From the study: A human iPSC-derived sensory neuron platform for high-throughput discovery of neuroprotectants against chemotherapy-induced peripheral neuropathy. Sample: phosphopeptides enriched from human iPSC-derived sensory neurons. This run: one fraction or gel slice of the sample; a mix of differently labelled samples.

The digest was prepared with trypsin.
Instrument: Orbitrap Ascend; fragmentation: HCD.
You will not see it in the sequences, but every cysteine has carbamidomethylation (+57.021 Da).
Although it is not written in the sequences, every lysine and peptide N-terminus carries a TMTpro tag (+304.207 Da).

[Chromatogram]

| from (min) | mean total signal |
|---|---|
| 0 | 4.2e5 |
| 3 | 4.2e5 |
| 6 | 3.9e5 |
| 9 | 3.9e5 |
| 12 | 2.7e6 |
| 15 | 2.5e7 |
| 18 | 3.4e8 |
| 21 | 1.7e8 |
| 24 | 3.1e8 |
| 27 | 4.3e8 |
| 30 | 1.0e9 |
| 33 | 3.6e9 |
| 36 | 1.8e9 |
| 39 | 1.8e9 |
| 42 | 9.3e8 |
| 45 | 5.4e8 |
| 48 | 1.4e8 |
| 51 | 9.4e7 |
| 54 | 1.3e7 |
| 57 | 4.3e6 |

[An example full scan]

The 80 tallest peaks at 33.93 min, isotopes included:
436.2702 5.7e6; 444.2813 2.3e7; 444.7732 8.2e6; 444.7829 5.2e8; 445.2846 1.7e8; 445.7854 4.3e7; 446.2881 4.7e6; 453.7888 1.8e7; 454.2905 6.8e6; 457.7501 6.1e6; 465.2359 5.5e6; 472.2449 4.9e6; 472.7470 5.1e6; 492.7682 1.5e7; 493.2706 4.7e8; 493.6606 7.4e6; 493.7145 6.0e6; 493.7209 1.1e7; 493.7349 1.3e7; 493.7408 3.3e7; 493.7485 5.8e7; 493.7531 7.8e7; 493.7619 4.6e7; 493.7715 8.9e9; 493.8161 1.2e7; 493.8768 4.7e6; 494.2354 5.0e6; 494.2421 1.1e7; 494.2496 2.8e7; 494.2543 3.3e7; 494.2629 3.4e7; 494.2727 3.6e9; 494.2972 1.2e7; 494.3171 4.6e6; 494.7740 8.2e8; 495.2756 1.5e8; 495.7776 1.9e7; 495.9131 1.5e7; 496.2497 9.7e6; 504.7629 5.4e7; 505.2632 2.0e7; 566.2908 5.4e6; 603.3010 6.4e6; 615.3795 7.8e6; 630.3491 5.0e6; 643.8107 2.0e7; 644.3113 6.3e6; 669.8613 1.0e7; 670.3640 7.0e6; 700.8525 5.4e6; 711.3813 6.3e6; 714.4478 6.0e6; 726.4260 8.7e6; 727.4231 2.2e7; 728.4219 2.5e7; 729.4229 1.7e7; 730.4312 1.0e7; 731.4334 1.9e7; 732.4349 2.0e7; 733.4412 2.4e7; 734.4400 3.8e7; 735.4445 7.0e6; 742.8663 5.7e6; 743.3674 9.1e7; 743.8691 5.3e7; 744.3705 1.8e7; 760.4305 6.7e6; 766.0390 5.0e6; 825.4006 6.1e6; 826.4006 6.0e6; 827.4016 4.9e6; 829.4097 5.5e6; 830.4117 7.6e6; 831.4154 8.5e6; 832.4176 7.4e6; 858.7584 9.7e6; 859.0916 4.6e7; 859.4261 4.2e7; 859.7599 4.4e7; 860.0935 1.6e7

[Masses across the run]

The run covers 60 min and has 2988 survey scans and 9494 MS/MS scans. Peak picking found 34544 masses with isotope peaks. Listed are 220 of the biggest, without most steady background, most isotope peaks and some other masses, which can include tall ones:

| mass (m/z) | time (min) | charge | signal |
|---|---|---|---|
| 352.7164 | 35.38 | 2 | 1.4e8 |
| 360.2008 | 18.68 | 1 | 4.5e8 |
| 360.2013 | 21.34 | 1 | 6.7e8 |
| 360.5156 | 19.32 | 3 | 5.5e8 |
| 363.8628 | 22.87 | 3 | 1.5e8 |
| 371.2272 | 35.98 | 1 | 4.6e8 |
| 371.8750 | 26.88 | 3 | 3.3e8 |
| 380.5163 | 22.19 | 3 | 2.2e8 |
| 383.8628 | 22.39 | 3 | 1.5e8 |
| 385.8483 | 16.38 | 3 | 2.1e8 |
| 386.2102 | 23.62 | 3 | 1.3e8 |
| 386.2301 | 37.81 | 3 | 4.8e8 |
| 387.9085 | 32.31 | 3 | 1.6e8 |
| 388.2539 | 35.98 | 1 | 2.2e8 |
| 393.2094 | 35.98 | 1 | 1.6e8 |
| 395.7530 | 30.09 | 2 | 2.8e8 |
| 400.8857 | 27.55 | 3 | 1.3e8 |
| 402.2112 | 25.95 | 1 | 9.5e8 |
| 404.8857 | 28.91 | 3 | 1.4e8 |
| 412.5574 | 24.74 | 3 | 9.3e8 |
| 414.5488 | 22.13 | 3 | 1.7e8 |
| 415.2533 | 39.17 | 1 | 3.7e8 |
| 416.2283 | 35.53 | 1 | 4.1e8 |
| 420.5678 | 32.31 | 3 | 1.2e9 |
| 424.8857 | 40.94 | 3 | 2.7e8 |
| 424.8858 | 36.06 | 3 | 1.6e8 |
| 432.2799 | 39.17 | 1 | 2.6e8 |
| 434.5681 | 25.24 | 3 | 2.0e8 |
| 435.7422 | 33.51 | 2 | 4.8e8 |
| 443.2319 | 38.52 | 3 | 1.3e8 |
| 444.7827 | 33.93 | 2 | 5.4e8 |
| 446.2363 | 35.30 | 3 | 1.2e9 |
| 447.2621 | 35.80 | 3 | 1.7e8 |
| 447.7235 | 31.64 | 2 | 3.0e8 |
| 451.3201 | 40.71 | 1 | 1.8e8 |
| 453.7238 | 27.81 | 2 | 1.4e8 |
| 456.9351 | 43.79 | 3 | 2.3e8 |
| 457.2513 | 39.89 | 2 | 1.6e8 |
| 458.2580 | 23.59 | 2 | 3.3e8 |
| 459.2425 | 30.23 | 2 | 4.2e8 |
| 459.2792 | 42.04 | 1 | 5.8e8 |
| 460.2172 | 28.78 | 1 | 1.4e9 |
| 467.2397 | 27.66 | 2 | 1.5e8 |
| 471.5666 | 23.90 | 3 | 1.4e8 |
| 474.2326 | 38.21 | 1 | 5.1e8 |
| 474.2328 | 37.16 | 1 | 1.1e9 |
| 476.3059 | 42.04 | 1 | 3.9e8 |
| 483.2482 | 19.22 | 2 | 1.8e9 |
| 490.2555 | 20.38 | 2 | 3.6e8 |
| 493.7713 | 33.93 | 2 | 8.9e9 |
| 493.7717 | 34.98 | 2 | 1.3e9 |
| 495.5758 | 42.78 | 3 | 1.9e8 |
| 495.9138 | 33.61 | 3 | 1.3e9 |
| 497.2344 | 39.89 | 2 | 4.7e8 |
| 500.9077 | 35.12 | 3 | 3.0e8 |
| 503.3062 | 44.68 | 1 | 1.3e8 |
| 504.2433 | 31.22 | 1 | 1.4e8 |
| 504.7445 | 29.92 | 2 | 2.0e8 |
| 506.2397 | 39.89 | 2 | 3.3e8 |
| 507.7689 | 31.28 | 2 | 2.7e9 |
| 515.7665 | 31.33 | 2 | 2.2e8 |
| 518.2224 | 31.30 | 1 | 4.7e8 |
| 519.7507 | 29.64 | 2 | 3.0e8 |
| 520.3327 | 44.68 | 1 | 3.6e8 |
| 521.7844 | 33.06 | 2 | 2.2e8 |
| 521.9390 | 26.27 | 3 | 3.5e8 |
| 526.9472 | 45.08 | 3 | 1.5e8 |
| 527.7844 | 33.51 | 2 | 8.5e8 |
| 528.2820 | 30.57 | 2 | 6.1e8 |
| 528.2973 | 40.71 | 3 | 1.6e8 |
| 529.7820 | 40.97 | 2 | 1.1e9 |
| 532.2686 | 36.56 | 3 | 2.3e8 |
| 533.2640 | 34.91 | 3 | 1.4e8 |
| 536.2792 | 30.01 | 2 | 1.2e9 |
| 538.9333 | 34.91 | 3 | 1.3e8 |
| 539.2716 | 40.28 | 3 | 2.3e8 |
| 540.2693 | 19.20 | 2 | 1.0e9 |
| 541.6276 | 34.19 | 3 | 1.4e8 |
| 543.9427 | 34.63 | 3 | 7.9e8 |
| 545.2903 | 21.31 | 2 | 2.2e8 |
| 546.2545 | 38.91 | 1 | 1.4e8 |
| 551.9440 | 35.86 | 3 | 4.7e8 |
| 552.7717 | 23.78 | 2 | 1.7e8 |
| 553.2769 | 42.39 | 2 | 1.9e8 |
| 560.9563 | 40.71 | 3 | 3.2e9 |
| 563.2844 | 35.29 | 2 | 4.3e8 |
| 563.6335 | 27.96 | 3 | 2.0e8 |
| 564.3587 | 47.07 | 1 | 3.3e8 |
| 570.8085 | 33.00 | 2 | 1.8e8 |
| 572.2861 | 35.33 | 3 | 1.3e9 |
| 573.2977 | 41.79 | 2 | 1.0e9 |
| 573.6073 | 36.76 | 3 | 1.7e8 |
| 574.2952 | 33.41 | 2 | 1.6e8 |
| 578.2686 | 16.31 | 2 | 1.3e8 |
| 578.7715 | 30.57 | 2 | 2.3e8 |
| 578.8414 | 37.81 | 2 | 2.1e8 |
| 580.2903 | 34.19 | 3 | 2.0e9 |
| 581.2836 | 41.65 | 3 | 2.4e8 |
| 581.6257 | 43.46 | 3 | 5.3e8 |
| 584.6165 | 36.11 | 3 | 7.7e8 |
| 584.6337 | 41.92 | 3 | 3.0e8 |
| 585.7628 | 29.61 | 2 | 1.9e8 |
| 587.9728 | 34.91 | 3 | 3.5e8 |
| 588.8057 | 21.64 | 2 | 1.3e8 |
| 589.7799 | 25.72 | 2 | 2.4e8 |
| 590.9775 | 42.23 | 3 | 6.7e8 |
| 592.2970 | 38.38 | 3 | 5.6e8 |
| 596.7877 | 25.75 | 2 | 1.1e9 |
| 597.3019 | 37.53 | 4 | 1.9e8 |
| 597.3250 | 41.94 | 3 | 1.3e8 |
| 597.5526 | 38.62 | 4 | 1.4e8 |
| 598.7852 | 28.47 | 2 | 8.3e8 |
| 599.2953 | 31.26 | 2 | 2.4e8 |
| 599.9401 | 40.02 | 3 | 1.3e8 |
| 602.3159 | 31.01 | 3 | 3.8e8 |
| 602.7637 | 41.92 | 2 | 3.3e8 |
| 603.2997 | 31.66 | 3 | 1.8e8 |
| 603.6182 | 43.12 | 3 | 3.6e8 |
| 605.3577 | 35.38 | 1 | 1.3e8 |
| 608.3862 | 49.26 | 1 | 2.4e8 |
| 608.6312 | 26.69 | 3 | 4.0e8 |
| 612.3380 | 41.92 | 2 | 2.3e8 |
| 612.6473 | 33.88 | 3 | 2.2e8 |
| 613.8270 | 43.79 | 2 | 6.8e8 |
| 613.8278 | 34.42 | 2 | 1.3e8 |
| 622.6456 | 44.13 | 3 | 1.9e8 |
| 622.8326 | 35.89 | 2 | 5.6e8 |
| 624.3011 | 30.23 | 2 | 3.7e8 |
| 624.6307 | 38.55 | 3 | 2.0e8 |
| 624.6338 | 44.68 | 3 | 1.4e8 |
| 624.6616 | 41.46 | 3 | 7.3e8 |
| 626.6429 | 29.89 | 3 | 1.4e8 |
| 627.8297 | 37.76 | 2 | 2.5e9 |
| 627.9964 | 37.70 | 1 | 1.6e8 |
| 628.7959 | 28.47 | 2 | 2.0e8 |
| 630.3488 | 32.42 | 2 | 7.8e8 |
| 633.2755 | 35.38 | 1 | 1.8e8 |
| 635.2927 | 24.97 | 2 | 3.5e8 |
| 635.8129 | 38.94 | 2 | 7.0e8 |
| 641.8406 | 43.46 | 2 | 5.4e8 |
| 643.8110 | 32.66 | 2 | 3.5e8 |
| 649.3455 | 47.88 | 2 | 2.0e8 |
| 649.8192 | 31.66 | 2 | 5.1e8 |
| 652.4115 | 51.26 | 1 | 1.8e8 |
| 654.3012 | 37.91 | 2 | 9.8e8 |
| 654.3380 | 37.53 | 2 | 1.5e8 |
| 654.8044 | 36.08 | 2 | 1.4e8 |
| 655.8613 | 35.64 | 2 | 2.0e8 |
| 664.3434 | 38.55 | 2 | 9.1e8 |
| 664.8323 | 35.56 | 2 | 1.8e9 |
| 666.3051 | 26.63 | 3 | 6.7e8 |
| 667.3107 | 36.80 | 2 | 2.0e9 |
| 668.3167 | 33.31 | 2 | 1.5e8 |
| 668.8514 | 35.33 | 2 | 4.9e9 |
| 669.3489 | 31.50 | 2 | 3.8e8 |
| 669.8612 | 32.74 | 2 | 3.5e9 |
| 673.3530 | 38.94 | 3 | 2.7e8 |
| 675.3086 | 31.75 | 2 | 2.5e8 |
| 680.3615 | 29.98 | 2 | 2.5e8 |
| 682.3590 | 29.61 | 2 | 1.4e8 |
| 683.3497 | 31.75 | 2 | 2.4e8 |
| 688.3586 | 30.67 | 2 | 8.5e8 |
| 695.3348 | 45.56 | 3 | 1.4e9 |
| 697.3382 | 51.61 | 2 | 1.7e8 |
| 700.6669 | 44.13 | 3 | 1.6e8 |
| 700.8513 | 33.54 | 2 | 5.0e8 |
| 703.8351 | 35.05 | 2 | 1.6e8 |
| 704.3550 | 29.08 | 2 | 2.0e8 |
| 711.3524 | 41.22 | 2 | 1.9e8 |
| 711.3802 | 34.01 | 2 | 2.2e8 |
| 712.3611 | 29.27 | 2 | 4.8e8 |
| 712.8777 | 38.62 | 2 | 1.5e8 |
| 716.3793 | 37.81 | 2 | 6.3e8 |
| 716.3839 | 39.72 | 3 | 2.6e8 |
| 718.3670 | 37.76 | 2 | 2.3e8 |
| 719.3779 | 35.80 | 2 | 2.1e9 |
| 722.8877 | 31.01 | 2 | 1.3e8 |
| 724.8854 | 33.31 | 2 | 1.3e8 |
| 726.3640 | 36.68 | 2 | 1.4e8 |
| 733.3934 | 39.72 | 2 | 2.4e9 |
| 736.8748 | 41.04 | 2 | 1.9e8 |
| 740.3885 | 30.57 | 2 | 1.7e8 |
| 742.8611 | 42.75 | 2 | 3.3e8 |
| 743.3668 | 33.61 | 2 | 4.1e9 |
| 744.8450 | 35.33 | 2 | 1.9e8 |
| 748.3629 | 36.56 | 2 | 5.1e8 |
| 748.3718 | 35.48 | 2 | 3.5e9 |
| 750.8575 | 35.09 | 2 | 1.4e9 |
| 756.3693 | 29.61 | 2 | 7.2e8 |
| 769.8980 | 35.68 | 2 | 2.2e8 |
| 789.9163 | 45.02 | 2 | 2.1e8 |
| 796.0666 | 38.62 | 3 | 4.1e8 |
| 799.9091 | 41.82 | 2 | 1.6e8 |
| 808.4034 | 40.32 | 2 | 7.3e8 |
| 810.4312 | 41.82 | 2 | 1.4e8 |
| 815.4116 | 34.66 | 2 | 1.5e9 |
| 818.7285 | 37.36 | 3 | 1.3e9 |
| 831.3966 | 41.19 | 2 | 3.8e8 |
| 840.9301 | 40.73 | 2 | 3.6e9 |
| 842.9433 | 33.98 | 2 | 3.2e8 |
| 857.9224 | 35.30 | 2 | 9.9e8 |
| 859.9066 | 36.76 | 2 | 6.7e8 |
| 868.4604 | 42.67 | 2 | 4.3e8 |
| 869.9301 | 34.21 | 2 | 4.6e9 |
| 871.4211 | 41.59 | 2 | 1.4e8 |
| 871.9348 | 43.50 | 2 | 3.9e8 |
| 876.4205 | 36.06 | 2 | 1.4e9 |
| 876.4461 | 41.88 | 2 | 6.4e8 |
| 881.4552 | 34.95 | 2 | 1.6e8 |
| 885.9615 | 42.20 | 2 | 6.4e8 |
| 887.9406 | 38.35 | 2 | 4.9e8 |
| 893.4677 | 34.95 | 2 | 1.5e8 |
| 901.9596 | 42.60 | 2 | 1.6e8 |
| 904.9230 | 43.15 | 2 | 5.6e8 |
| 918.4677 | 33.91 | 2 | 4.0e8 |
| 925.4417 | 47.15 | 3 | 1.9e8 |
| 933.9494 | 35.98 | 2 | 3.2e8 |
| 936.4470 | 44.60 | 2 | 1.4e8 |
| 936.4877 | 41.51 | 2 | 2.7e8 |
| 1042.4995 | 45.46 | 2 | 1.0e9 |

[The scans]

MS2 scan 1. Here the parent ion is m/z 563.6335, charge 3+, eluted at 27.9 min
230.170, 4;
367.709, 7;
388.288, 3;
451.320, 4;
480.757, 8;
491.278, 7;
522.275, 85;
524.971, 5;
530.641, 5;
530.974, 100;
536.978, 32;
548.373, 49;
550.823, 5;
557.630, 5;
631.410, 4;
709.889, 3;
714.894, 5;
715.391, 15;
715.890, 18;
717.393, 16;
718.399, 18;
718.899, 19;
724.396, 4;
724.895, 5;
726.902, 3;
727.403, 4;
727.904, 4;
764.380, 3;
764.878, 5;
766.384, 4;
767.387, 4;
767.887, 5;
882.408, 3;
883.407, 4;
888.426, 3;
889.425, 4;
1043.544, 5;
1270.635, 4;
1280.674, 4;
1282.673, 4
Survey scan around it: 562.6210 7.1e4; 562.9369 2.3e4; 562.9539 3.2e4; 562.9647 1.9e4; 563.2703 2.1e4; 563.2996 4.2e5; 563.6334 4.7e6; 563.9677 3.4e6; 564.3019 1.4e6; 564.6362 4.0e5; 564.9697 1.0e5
Annotated peaks: 530.974: prec-H3PO4+++, 522.275: b7-H3PO4++, 548.373: y2, 480.757: b6++, 491.278: b2, 367.709: b4++, 550.823: y7-H3PO4++, 1043.544: b7-H3PO4, 557.630: prec-H2O+++, 451.320: y1, 631.410: y3-H3PO4
Peptide: GESRPET(+79.97)PK
Posterior probability: 0.99
Source protein: Nipped-B-like protein (NIPBL, Q6KC79)

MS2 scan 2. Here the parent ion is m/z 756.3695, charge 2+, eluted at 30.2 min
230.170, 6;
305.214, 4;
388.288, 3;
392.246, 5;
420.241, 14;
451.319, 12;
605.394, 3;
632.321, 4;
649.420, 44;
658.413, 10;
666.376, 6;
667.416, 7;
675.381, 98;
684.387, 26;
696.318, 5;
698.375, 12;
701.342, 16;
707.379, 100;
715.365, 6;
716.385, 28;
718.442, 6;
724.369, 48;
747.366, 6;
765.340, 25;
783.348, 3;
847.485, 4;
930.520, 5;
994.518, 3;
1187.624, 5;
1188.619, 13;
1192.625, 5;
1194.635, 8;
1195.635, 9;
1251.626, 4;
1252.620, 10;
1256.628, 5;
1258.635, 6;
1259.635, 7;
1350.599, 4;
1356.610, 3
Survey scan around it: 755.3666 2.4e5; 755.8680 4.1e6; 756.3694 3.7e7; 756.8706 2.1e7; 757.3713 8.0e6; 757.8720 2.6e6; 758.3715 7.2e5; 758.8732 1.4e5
Annotated peaks: 707.379: prec-H3PO4++, 724.369: prec-CH4SO++, 649.420: y3, 765.340: b4-H3PO4, 420.241: b1, 451.319: y1, 747.366: prec-H2O++, 718.442: y4-H3PO4, 696.318: b3, 392.246: a1, 632.321: b3-CH4SO, 305.214: intact tag, 847.485: y5-H3PO4, 994.518: y6-H3PO4
Peptide: DM(+15.99)ES(+79.97)PTK
Posterior probability: 0.99
Source protein: Microtubule-associated protein 4 (MAP4, P27816)

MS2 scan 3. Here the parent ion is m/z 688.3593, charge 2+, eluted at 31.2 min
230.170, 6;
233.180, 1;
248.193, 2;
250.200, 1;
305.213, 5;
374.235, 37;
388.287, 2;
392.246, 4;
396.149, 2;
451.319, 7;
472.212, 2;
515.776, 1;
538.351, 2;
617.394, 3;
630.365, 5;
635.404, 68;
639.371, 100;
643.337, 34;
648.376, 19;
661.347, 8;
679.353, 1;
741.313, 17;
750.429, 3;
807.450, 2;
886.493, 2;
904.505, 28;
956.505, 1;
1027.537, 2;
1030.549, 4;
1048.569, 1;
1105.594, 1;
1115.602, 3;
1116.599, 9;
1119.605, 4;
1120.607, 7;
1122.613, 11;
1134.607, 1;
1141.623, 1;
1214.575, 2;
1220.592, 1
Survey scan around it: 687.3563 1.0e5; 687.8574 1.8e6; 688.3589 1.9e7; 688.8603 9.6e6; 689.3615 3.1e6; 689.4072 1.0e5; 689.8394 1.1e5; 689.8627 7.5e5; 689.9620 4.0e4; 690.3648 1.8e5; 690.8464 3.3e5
Annotated peaks: 639.371: prec-H3PO4++, 635.404: y3, 643.337: b4-H3PO4, 904.505: y6, 741.313: b4, 451.319: y1, 305.213: intact tag, 750.429: y4, 617.394: y3-H2O, 807.450: y5, 886.493: y6-H2O, 472.212: b1, 538.351: y2, 679.353: prec-H2O++
Peptide: S(+79.97)PGDPSK
Posterior probability: 0.99
Source protein: Tubulin polymerization-promoting protein (TPPP, O94811)

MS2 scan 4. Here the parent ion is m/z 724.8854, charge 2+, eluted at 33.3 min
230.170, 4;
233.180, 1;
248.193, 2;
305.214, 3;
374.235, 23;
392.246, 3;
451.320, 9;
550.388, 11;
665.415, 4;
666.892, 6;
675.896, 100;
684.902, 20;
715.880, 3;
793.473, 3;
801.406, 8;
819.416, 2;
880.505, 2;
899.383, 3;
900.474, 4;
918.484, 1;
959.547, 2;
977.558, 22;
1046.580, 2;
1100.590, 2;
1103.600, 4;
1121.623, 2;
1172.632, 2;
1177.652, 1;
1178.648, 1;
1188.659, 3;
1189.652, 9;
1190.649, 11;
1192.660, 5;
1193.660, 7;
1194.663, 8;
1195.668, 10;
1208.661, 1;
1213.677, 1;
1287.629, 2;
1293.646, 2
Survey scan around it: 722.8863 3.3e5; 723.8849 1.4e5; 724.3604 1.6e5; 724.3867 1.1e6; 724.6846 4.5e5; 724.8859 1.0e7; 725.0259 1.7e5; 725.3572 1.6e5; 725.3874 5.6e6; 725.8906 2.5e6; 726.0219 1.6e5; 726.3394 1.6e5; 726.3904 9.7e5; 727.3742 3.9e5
Annotated peaks: 675.896: prec-H3PO4++, 977.558: y6, 550.388: y2, 451.320: y1, 801.406: b5-H3PO4, 665.415: y3, 900.474: b6-H3PO4, 715.880: prec-H2O++, 899.383: b5, 305.214: intact tag, 793.473: y4, 880.505: y5, 959.547: y6-H2O
Peptide: S(+79.97)PSQDVK
Posterior probability: 0.99
Source protein: Zinc finger MIZ domain-containing protein 1 (ZMIZ1, Q9ULJ6) (or a close relative)

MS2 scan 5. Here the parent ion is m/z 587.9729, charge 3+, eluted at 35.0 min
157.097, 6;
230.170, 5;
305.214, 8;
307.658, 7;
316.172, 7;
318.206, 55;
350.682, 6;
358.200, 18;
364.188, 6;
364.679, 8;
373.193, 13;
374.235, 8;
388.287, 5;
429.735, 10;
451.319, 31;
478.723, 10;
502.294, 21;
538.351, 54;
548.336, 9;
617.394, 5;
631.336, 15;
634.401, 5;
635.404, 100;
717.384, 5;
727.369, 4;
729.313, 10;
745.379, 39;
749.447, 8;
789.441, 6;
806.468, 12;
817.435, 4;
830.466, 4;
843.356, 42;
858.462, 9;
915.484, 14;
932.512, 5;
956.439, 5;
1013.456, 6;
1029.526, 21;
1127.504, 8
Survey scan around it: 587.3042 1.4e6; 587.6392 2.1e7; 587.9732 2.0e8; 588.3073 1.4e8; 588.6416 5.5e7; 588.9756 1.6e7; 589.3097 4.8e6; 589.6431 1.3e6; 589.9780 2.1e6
Annotated peaks: 635.404: y3, 318.206: y3++, 538.351: y2, 843.356: b4, 745.379: b4-H3PO4, 451.319: y1, 502.294: b2-H3PO4, 1029.526: b7-H3PO4, 631.336: b3-H3PO4, 915.484: b6-H3PO4, 806.468: y5, 729.313: b3, 858.462: b5-H3PO4, 305.214: intact tag, 749.447: y4, 1127.504: b7, 1013.456: b6, 789.441: y5-NH3, 617.394: y3-H2O, 956.439: b5
Peptide: S(+79.97)QENLGNPSK
Posterior probability: 0.99
Source protein: Protein FAM234A (FAM234A, Q9H0X4)

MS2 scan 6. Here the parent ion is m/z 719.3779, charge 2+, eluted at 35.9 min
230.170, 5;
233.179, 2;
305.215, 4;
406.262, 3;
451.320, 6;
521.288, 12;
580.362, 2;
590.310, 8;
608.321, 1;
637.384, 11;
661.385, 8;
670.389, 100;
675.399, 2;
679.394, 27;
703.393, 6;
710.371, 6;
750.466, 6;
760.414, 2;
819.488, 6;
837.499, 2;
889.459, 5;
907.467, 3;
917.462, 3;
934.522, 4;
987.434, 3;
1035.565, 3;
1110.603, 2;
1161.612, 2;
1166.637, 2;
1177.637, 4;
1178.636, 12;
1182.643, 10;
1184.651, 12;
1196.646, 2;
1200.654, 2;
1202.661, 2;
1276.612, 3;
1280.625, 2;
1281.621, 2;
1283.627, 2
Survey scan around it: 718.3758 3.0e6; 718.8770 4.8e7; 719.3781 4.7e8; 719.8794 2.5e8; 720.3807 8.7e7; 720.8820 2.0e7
Annotated peaks: 670.389: prec-H3PO4++, 521.288: b2, 637.384: y3, 590.310: b3-H3PO4, 703.393: b4-H3PO4, 451.320: y1, 819.488: y5-H3PO4, 710.371: prec-H2O++, 750.466: y4, 889.459: b6-H3PO4, 934.522: y6-H3PO4, 305.215: intact tag, 406.262: b1, 987.434: b6, 917.462: y5, 580.362: y2, 760.414: b5-H3PO4
Peptide: TDS(+79.97)IGEK
Posterior probability: 0.99
Source protein: Protein MON2 homolog (MON2, Q7Z3U7)

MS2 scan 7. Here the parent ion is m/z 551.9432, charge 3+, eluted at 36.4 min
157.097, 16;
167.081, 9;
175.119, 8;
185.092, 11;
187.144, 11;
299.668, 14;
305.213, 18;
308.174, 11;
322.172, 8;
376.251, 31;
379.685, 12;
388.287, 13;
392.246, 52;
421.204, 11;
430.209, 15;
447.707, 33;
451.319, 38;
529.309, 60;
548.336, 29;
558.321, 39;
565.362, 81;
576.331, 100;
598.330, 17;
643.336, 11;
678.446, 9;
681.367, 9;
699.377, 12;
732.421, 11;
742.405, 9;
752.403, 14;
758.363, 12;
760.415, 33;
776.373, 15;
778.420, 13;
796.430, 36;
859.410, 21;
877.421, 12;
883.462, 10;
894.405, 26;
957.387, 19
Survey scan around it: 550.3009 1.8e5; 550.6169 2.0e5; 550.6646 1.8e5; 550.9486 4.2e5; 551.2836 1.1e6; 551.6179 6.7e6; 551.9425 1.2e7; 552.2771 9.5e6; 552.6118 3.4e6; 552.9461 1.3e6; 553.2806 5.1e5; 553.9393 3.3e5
Annotated peaks: 576.331: b3, 529.309: y5, 392.246: b1, 558.321: b3-H2O, 796.430: y8-H3PO4, 760.415: b5, 447.707: y8++, 548.336: a3, 894.405: y8, 305.213: intact tag, 598.330: y6-H3PO4, 157.097: int PS-CO, 299.668: y6-H3PO4++, 699.377: y7-H3PO4, 732.421: a5, 185.092: int PS, 883.462: y9-H3PO4, 742.405: b5-H2O, 167.081: int PS-H2O, 175.119: y1
Peptide: SPSPSPTS(+79.97)PGSLR
Posterior probability: 0.98
Source protein: Serine/threonine-protein kinase DCLK1 (DCLK1, O15075)

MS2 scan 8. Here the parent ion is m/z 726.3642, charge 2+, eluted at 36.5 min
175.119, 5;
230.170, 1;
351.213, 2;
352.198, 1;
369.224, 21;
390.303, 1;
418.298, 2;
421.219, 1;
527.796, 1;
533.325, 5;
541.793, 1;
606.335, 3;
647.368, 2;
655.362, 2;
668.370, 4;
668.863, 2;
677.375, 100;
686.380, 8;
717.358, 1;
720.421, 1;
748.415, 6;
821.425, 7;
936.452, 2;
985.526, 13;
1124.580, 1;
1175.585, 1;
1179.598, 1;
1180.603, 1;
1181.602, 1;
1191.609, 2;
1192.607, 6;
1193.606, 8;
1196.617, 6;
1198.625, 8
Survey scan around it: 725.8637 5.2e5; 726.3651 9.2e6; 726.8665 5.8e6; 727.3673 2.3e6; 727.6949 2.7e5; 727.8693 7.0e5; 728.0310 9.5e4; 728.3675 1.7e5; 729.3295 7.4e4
Annotated peaks: 677.375: prec-H3PO4++, 369.224: y3, 985.526: b7-H3PO4, 821.425: y8-H3PO4, 748.415: b4, 533.325: b2, 175.119: y1, 606.335: y6-H3PO4, 936.452: y9-H3PO4, 418.298: b1, 647.368: b3, 351.213: y3-H2O, 352.198: y3-NH3, 717.358: prec-H2O++, 720.421: a4, 390.303: a1
Peptide: LDNTPAS(+79.97)PPR
Posterior probability: 0.99
Source protein: Transforming acidic coiled-coil-containing protein 2 (TACC2, O95359)

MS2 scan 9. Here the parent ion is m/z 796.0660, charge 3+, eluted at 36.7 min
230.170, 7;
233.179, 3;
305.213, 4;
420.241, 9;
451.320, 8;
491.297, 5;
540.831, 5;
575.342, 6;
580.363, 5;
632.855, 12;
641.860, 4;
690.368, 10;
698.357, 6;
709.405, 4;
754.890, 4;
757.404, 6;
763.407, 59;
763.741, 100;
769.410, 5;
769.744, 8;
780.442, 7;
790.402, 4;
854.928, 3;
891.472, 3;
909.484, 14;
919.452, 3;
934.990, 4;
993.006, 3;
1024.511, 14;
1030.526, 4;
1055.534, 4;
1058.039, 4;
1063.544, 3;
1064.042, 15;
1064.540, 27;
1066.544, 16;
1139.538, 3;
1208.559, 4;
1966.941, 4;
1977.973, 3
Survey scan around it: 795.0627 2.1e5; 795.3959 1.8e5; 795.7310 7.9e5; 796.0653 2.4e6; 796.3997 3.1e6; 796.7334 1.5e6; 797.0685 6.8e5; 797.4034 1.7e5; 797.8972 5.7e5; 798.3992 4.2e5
Annotated peaks: 763.741: prec-H3PO4+++ M+1, 763.407: prec-H3PO4+++, 1024.511: y6, 909.484: y5, 632.855: b6-H3PO4++, 690.368: b7-H3PO4++, 420.241: b1, 451.320: y1, 780.442: y4, 575.342: b5-H3PO4++, 491.297: b3++, 580.363: y2, 540.831: b4++, 709.405: y3, 1966.941: y11, 1208.559: y8-H3PO4, 934.990: y11-H3PO4++, 305.213: intact tag, 754.890: b8-H3PO4++, 1139.538: y7, 891.472: y5-H2O, 919.452: b11-H3PO4++, 854.928: b10-H3PO4++
Peptide: DKEVS(+79.97)DDEAEEK
Posterior probability: 0.99
Source protein: Heat shock protein HSP 90-alpha (HSP90AA1, P07900)

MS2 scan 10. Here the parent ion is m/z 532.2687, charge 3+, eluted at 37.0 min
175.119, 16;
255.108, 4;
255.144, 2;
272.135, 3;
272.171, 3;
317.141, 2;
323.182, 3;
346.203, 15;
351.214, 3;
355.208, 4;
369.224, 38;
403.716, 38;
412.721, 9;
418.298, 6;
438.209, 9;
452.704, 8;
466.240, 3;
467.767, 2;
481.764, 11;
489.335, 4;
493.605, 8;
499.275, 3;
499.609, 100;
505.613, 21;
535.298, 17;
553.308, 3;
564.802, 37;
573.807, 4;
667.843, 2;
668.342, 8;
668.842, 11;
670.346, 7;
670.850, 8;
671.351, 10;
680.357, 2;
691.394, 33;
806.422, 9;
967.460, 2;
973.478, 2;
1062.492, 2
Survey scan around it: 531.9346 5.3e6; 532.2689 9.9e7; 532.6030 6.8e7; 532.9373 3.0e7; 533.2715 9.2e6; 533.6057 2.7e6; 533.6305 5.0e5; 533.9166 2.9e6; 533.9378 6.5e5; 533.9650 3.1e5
Annotated peaks: 499.609: prec-H3PO4+++, 369.224: y3, 403.716: y7-H3PO4++, 564.802: b8-H3PO4++, 691.394: b4, 535.298: y5-H3PO4, 175.119: y1, 346.203: y6-H3PO4++, 481.764: b6++, 806.422: b5, 452.704: y7++, 418.298: b1, 489.335: b2, 351.214: y3-H2O, 272.135: int DR, 272.171: y2, 255.144: y2-NH3, 317.141: y5++
Peptide: LASDDRPS(+79.97)PPR
Posterior probability: 0.99
Source protein: RNA-binding protein 10 (RBM10, P98175)

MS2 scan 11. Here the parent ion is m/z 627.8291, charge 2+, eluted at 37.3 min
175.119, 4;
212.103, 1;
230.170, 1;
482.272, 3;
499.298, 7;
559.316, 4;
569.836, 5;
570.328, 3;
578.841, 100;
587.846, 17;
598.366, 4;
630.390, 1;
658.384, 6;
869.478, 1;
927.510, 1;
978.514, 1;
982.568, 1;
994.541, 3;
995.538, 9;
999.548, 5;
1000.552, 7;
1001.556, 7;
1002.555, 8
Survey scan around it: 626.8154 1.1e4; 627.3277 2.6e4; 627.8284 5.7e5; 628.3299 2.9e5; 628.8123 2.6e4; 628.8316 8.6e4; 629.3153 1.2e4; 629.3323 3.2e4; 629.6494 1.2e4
Annotated peaks: 578.841: prec-H3PO4++, 499.298: y4, 658.384: b4-H3PO4, 598.366: y5, 559.316: b3-H3PO4, 175.119: y1, 482.272: y4-NH3, 869.478: b6-H3PO4, 212.103: int PN, 982.568: b7-H3PO4
Peptide: NAS(+79.97)VPNLR
Posterior probability: 0.99
Source protein: Mitochondrial fission regulator 1-like (MTFR1L, Q9H019)

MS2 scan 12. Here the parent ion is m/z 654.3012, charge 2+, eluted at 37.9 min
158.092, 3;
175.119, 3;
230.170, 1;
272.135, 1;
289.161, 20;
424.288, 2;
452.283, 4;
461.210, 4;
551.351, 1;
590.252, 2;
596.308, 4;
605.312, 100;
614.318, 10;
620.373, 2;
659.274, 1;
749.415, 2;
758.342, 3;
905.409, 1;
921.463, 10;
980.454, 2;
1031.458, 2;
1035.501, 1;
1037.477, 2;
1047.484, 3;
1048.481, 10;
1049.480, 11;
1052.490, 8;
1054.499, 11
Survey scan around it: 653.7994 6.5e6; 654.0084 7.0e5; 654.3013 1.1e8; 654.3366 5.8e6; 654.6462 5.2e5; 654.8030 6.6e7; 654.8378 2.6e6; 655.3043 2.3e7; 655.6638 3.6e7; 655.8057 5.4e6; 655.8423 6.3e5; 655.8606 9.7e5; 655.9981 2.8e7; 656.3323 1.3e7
Annotated peaks: 605.312: prec-H3PO4++, 289.161: y3, 921.463: b6-H3PO4, 461.210: y5, 452.283: b1, 158.092: y1-NH3, 175.119: y1, 758.342: y8-H3PO4, 749.415: b4-H3PO4, 620.373: b3-H3PO4, 590.252: y6, 424.288: a1, 551.351: b2, 272.135: y3-NH3, 659.274: y7-H3PO4, 1035.501: b8-H3PO4
Peptide: FVS(+79.97)EGDGGR
Posterior probability: 0.99
Source protein: Programmed cell death protein 4 (PDCD4, Q53EL6)

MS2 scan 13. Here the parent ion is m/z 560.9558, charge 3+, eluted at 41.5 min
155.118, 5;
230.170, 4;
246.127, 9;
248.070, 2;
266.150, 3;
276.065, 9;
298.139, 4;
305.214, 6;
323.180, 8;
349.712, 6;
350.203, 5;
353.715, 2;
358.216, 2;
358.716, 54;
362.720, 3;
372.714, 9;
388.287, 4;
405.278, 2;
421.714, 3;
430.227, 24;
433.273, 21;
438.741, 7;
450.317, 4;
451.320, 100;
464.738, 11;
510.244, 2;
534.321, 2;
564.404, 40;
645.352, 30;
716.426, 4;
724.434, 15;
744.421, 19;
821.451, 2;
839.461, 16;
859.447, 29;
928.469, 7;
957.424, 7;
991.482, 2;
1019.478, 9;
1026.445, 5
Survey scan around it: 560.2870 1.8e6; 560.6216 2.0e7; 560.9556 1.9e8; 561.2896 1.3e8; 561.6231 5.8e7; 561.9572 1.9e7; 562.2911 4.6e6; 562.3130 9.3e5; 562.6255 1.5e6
Annotated peaks: 451.320: y1, 564.404: y2, 645.352: b3-H3PO4, 859.447: b5-H3PO4, 433.273: b1, 744.421: b4-H3PO4, 839.461: y4, 724.434: y3, 1019.478: b6-H3PO4, 276.065: int DC, 957.424: b5, 305.214: intact tag, 362.720: y3++, 821.451: y4-H2O, 405.278: a1, 248.070: int DC-CO, 534.321: a2
Peptide: QET(+79.97)VDCLK
Posterior probability: 0.99
Source protein: Calcium/calmodulin-dependent protein kinase type II subunit delta (CAMK2D, Q13557) (or a close relative)

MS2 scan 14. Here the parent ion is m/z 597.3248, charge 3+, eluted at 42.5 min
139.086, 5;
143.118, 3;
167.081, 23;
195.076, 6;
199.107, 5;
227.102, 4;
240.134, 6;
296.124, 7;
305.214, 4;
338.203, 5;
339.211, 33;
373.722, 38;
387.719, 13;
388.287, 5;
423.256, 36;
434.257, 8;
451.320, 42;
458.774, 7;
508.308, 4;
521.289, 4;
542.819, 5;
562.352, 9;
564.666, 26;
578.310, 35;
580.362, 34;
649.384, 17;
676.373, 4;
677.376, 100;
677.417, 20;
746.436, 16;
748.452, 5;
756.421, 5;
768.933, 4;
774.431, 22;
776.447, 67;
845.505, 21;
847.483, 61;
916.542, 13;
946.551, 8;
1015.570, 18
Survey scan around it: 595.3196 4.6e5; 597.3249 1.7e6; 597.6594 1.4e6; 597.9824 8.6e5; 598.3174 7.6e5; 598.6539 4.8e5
Annotated peaks: 677.376: b4, 776.447: b5, 847.483: b6, 451.320: y1, 373.722: y4-H3PO4++, 423.256: y5-H3PO4++, 578.310: b3, 580.362: y2, 339.211: y3++, 564.666: prec-H3PO4+++, 845.505: y5-H3PO4, 677.417: y3, 1015.570: b8-H3PO4, 649.384: a4, 746.436: y4-H3PO4, 916.542: y6-H3PO4, 562.352: y2-H2O, 946.551: b7, 434.257: b1, 458.774: y6-H3PO4++, 199.107: int PE-CO, 748.452: a5, 227.102: int PE, 521.289: b2, 305.214: intact tag, 508.308: y7-H3PO4++
Peptide: ESGVVAVS(+79.97)PEK
Posterior probability: 0.99
Source protein: Msx2-interacting protein (SPEN, Q96T58)

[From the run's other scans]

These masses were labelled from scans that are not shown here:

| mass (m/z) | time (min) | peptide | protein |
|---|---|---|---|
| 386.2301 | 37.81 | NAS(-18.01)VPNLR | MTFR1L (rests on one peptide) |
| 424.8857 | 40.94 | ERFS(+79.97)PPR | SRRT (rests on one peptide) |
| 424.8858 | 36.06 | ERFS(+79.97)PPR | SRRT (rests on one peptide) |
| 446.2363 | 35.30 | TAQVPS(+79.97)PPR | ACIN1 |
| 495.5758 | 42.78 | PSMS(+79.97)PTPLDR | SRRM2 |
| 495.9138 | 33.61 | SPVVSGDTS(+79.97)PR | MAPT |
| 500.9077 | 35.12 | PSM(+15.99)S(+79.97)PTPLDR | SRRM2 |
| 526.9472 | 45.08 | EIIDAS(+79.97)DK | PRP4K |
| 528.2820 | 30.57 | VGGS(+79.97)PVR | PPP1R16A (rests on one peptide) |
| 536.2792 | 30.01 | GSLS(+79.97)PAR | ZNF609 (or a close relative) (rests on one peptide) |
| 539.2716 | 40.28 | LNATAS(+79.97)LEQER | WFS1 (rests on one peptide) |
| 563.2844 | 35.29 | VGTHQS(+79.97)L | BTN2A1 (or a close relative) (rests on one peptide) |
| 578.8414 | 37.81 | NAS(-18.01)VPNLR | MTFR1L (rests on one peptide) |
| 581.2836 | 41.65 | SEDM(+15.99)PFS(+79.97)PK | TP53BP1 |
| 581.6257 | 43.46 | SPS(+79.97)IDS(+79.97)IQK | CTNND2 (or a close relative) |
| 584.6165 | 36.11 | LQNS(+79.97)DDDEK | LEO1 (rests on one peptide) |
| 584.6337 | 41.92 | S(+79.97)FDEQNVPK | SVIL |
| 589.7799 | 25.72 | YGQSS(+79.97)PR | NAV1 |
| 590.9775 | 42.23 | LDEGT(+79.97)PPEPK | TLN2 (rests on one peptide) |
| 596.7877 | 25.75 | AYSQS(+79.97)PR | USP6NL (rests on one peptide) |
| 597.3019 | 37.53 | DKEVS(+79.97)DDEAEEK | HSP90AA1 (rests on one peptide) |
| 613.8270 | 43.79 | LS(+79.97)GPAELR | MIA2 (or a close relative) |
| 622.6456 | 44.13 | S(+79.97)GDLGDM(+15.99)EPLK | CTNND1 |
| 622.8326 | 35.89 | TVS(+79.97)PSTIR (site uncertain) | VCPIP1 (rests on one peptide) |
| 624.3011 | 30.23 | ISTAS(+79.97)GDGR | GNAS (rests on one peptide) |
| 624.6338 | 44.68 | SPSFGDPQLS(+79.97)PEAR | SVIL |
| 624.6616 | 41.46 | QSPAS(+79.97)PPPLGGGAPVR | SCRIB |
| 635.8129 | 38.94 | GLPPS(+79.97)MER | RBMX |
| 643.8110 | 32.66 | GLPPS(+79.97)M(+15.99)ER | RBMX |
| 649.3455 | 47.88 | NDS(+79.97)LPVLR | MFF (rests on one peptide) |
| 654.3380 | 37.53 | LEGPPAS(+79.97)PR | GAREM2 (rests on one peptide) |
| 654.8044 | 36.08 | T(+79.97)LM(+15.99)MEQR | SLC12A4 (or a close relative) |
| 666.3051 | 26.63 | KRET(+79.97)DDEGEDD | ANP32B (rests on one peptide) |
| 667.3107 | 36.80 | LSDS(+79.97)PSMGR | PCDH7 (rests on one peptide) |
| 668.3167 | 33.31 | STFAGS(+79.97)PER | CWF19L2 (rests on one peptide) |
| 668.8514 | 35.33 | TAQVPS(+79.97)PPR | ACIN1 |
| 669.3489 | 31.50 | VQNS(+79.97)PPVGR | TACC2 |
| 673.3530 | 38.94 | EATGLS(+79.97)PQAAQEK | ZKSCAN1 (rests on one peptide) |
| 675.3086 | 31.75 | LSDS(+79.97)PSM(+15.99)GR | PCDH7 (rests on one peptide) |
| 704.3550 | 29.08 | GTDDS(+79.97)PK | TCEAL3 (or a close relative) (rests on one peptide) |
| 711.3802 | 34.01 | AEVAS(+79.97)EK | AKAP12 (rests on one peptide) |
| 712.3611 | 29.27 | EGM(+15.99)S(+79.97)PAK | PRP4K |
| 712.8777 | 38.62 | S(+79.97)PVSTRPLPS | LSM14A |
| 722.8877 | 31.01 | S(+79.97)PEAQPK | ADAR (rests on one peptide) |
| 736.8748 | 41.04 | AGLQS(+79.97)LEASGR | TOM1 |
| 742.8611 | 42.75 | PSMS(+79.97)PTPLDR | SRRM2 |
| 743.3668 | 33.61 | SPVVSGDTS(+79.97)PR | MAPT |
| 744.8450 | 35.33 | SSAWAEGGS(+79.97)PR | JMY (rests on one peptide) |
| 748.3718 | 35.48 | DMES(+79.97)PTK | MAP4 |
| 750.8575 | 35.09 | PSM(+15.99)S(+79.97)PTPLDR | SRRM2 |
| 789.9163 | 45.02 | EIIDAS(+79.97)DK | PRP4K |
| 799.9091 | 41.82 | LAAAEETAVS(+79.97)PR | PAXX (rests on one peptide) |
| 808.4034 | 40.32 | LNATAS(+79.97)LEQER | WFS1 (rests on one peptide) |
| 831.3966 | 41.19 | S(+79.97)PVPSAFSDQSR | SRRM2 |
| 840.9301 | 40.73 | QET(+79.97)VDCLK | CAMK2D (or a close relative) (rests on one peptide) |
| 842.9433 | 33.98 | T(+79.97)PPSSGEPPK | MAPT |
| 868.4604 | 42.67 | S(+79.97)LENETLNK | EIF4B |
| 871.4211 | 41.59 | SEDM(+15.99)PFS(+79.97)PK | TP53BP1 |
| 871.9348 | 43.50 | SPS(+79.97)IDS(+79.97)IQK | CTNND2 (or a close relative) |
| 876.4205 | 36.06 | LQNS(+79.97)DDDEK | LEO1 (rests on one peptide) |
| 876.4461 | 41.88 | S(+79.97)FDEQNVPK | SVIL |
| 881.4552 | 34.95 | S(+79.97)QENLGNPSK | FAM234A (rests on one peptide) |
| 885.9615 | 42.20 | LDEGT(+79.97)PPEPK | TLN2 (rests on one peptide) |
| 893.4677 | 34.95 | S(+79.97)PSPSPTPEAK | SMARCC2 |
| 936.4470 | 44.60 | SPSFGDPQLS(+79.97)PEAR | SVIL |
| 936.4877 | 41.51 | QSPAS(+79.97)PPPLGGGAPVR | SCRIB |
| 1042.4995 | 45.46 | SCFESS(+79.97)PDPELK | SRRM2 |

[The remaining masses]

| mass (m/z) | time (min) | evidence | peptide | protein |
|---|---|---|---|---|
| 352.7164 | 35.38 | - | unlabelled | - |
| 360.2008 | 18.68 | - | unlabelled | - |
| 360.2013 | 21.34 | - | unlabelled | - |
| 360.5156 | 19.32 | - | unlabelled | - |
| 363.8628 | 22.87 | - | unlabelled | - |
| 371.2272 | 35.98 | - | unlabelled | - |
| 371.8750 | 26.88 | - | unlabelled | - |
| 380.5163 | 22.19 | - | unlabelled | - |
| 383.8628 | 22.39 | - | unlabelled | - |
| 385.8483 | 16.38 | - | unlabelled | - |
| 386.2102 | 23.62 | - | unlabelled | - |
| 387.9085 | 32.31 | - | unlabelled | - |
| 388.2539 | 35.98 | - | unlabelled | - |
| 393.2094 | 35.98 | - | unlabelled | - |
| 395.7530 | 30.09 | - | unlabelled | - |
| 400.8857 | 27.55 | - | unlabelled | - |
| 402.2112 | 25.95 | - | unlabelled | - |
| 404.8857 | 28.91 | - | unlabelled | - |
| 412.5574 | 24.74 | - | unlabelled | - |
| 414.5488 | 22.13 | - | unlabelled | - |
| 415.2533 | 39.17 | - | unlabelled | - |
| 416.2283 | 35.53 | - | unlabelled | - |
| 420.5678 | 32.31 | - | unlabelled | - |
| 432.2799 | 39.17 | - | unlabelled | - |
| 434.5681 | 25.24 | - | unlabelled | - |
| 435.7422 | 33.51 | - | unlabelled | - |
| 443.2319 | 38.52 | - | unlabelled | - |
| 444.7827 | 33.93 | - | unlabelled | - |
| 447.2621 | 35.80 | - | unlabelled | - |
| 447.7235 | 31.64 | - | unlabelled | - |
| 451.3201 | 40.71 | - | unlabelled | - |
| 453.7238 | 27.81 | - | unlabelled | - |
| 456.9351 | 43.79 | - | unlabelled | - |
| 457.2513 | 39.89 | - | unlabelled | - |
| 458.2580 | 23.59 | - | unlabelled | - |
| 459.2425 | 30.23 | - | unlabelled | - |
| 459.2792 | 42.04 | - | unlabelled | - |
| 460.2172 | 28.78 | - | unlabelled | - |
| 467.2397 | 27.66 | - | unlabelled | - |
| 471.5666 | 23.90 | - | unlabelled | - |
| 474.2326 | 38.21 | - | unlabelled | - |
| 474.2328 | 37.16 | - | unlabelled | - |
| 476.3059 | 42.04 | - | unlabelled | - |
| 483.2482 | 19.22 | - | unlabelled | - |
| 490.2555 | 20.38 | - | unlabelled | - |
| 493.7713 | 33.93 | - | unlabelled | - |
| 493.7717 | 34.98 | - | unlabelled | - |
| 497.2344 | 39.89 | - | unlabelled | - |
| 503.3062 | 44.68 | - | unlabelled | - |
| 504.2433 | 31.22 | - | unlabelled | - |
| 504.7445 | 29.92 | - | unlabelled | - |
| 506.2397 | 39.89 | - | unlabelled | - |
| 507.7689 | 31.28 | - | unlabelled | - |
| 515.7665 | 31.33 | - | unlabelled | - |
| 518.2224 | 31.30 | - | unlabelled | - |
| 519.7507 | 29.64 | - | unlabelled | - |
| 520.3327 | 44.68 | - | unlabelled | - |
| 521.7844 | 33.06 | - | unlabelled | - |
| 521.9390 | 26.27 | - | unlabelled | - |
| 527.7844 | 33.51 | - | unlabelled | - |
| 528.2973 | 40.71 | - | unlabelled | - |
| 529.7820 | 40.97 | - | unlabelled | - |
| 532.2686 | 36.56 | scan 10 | LASDDRPS(+79.97)PPR | RBM10 |
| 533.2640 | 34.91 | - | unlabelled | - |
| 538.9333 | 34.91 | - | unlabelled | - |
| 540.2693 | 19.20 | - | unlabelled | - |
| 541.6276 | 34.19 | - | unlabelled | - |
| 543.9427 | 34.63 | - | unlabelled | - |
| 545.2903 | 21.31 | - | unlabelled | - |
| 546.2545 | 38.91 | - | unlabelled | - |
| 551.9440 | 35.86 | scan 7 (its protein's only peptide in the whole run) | SPSPSPTS(+79.97)PGSLR | DCLK1 (rests on one peptide) |
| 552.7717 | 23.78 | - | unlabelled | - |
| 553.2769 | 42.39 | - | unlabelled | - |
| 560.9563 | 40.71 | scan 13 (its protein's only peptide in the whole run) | QET(+79.97)VDCLK | CAMK2D (or a close relative) (rests on one peptide) |
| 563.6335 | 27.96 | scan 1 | GESRPET(+79.97)PK | NIPBL |
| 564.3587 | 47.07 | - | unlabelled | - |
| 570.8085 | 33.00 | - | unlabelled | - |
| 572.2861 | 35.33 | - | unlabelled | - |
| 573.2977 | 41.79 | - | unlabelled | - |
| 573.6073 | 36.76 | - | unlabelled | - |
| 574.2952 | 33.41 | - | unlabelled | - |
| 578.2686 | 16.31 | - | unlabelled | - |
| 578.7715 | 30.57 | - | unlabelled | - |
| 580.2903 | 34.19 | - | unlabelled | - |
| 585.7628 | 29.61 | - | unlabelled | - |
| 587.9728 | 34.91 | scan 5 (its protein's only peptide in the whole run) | S(+79.97)QENLGNPSK | FAM234A (rests on one peptide) |
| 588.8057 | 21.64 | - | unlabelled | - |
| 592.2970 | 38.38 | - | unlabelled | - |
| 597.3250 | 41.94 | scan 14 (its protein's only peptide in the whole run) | ESGVVAVS(+79.97)PEK | SPEN (rests on one peptide) |
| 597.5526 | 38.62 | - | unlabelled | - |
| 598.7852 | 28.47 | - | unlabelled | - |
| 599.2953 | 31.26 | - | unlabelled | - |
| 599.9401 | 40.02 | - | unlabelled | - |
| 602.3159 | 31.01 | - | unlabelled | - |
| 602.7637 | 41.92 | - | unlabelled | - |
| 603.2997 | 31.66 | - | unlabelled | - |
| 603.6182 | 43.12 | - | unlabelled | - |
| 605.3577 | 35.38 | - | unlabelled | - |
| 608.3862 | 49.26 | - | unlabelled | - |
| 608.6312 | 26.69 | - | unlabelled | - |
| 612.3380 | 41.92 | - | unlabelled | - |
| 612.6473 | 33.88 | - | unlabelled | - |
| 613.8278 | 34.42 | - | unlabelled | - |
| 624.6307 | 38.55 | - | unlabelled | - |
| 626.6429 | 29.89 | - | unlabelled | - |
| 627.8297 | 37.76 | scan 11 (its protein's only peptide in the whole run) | NAS(+79.97)VPNLR | MTFR1L (rests on one peptide) |
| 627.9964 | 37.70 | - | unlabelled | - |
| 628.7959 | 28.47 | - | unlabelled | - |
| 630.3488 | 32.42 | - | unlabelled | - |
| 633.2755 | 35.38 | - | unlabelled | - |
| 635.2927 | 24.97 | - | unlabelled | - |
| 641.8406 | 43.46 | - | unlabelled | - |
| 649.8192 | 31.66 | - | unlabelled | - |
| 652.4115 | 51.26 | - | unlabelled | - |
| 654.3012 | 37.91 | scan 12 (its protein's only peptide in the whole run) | FVS(+79.97)EGDGGR | PDCD4 (rests on one peptide) |
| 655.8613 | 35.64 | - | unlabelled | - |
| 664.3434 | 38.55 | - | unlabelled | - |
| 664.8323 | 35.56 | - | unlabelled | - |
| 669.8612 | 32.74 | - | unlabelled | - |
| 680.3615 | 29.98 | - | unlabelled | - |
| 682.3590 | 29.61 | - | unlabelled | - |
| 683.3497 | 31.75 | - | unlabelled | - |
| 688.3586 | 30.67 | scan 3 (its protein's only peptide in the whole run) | S(+79.97)PGDPSK | TPPP (rests on one peptide) |
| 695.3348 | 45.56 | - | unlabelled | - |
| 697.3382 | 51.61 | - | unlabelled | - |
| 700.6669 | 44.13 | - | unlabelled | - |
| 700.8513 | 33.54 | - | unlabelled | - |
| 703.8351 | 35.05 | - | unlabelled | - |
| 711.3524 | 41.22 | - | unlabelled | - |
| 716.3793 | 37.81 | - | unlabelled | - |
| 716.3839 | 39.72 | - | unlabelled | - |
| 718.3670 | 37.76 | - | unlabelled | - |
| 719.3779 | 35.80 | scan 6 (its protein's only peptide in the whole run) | TDS(+79.97)IGEK | MON2 (rests on one peptide) |
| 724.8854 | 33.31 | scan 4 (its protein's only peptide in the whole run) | S(+79.97)PSQDVK | ZMIZ1 (or a close relative) (rests on one peptide) |
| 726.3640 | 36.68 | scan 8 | LDNTPAS(+79.97)PPR | TACC2 |
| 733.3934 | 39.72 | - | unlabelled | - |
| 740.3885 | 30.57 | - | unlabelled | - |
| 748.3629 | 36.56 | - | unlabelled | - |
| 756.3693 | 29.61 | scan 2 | DM(+15.99)ES(+79.97)PTK | MAP4 |
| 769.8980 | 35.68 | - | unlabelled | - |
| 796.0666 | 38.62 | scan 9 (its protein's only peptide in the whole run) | DKEVS(+79.97)DDEAEEK | HSP90AA1 (rests on one peptide) |
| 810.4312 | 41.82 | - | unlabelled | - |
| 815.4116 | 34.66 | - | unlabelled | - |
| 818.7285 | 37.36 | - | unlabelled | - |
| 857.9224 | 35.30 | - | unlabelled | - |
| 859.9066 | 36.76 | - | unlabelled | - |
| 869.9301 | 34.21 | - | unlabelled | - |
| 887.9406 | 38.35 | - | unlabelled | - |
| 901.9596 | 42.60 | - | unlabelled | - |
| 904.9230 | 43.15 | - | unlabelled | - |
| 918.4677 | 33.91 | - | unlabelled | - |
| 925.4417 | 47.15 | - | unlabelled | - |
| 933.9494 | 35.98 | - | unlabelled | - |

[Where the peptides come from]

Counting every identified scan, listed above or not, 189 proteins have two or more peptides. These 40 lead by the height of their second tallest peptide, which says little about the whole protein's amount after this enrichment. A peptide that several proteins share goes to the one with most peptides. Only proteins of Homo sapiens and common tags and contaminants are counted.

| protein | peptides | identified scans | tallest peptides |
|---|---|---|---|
| Serine/arginine repetitive matrix protein 2 (SRRM2, Q9UQ35) | 47 | 154 | 1.0e9 3.8e8 3.0e8 |
| Microtubule-associated protein tau (MAPT, P10636) | 4 | 18 | 4.1e9 3.2e8 0 |
| Serine/threonine-protein kinase PRP4 homolog (PRP4K, Q13523) | 5 | 15 | 4.8e8 2.1e8 1.7e7 |
| Supervillin (SVIL, O95425) | 4 | 34 | 6.4e8 1.4e8 2.7e6 |
| Transforming acidic coiled-coil-containing protein 2 (TACC2, O95359) | 2 | 12 | 3.8e8 1.4e8 |
| Transcription intermediary factor 1-beta (TRIM28, Q13263) | 7 | 14 | 1.2e8 1.2e8 2.7e7 |
| Protein scribble homolog (SCRIB, Q14160) | 6 | 28 | 7.3e8 9.1e7 2.9e6 |
| MARCKS-related protein (MARCKSL1, P49006) | 3 | 6 | 1.2e8 9.1e7 3.7e4 |
| Apoptotic chromatin condensation inducer in the nucleus (ACIN1, Q9UKV3) | 4 | 31 | 4.9e9 5.7e7 9.9e6 |
| Catenin delta-2 (CTNND2, Q9UQB3) | 9 | 25 | 3.9e8 5.1e7 1.9e7 |
| Neuron navigator 1 (NAV1, Q8NEY1) | 2 | 8 | 2.4e8 4.6e7 |
| Myristoylated alanine-rich C-kinase substrate (MARCKS, P29966) | 5 | 20 | 1.1e8 4.5e7 7.8e6 |
| Chromosome alignment-maintaining phosphoprotein 1 (CHAMP1, Q96JM3) | 3 | 11 | 6.2e7 3.9e7 6.5e5 |
| Thyroid hormone receptor-associated protein 3 (THRAP3, Q9Y2W1) | 4 | 12 | 9.4e7 3.8e7 1.5e7 |
| Nipped-B-like protein (NIPBL, Q6KC79) | 2 | 10 | 2.0e8 3.6e7 |
| Transformer-2 protein homolog alpha (TRA2A, Q13595) | 3 | 13 | 5.4e7 3.5e7 2.5e6 |
| Catenin delta-1 (CTNND1, O60716) | 6 | 20 | 1.9e8 3.3e7 1.2e6 |
| Microtubule-associated protein 1B (MAP1B, P46821) | 18 | 34 | 4.0e7 3.0e7 2.6e7 |
| Catenin beta-1 (CTNNB1, P35222) | 2 | 7 | 5.1e7 2.7e7 |
| Probable ATP-dependent RNA helicase DDX23 (DDX23, Q9BUQ8) | 3 | 11 | 4.3e7 2.6e7 0 |
| La-related protein 1 (LARP1, Q6PKG0) | 4 | 6 | 2.8e7 2.6e7 3.0e5 |
| Cytospin-B (SPECC1, Q5M775) | 4 | 8 | 8.1e7 2.4e7 5.8e6 |
| C-Jun-amino-terminal kinase-interacting protein 3 (MAPK8IP3, Q9UPT6) | 2 | 3 | 2.4e7 2.4e7 |
| Uncharacterized protein KIAA1671 (KIAA1671, Q9BY89) | 2 | 9 | 5.7e7 2.3e7 |
| Splicing factor 3B subunit 1 (SF3B1, O75533) | 2 | 9 | 3.8e7 1.9e7 |
| Rootletin (CROCC, Q5TZA2) | 2 | 7 | 6.7e7 1.9e7 |
| RNA-binding motif protein, X chromosome (RBMX, P38159) | 6 | 42 | 7.0e8 1.8e7 1.5e7 |
| Dystonin (DST, Q03001) | 3 | 15 | 5.6e7 1.8e7 0 |
| RNA-binding protein 14 (RBM14, Q96PK6) | 3 | 7 | 4.1e7 1.7e7 5.2e6 |
| TP53-binding protein 1 (TP53BP1, Q12888) | 3 | 18 | 2.4e8 1.5e7 0 |
| RNA-binding protein 10 (RBM10, P98175) | 2 | 30 | 2.3e8 1.4e7 |
| Serine/arginine-rich splicing factor 9 (SRSF9, Q13242) | 2 | 10 | 4.8e8 1.3e7 |
| Zinc finger CCCH domain-containing protein 13 (ZC3H13, Q5T200) | 7 | 9 | 1.8e7 1.3e7 3.2e6 |
| Isoform A of Proline/serine-rich coiled-coil protein 1 (PSRC1, Q6PGN9-2) | 2 | 7 | 3.5e7 1.3e7 |
| Alpha-adducin (ADD1, P35611) | 3 | 5 | 1.9e7 1.2e7 4.0e6 |
| Inactive tyrosine-protein kinase PEAK1 (PEAK1, Q9H792) | 2 | 3 | 9.6e7 1.2e7 |
| Zinc finger C3HC-type protein 1 (ZC3HC1, Q86WB0) | 2 | 2 | 5.4e7 1.0e7 |
| DDB1- and CUL4-associated factor 5 (DCAF5, Q96JK2) | 2 | 8 | 7.0e7 9.7e6 |
| MAP7 domain-containing protein 1 (MAP7D1, Q3KQU3) | 4 | 5 | 4.2e7 9.5e6 5.6e6 |
| Serine/arginine-rich splicing factor 10 (SRSF10, O75494) | 3 | 11 | 3.2e7 8.5e6 1.8e6 |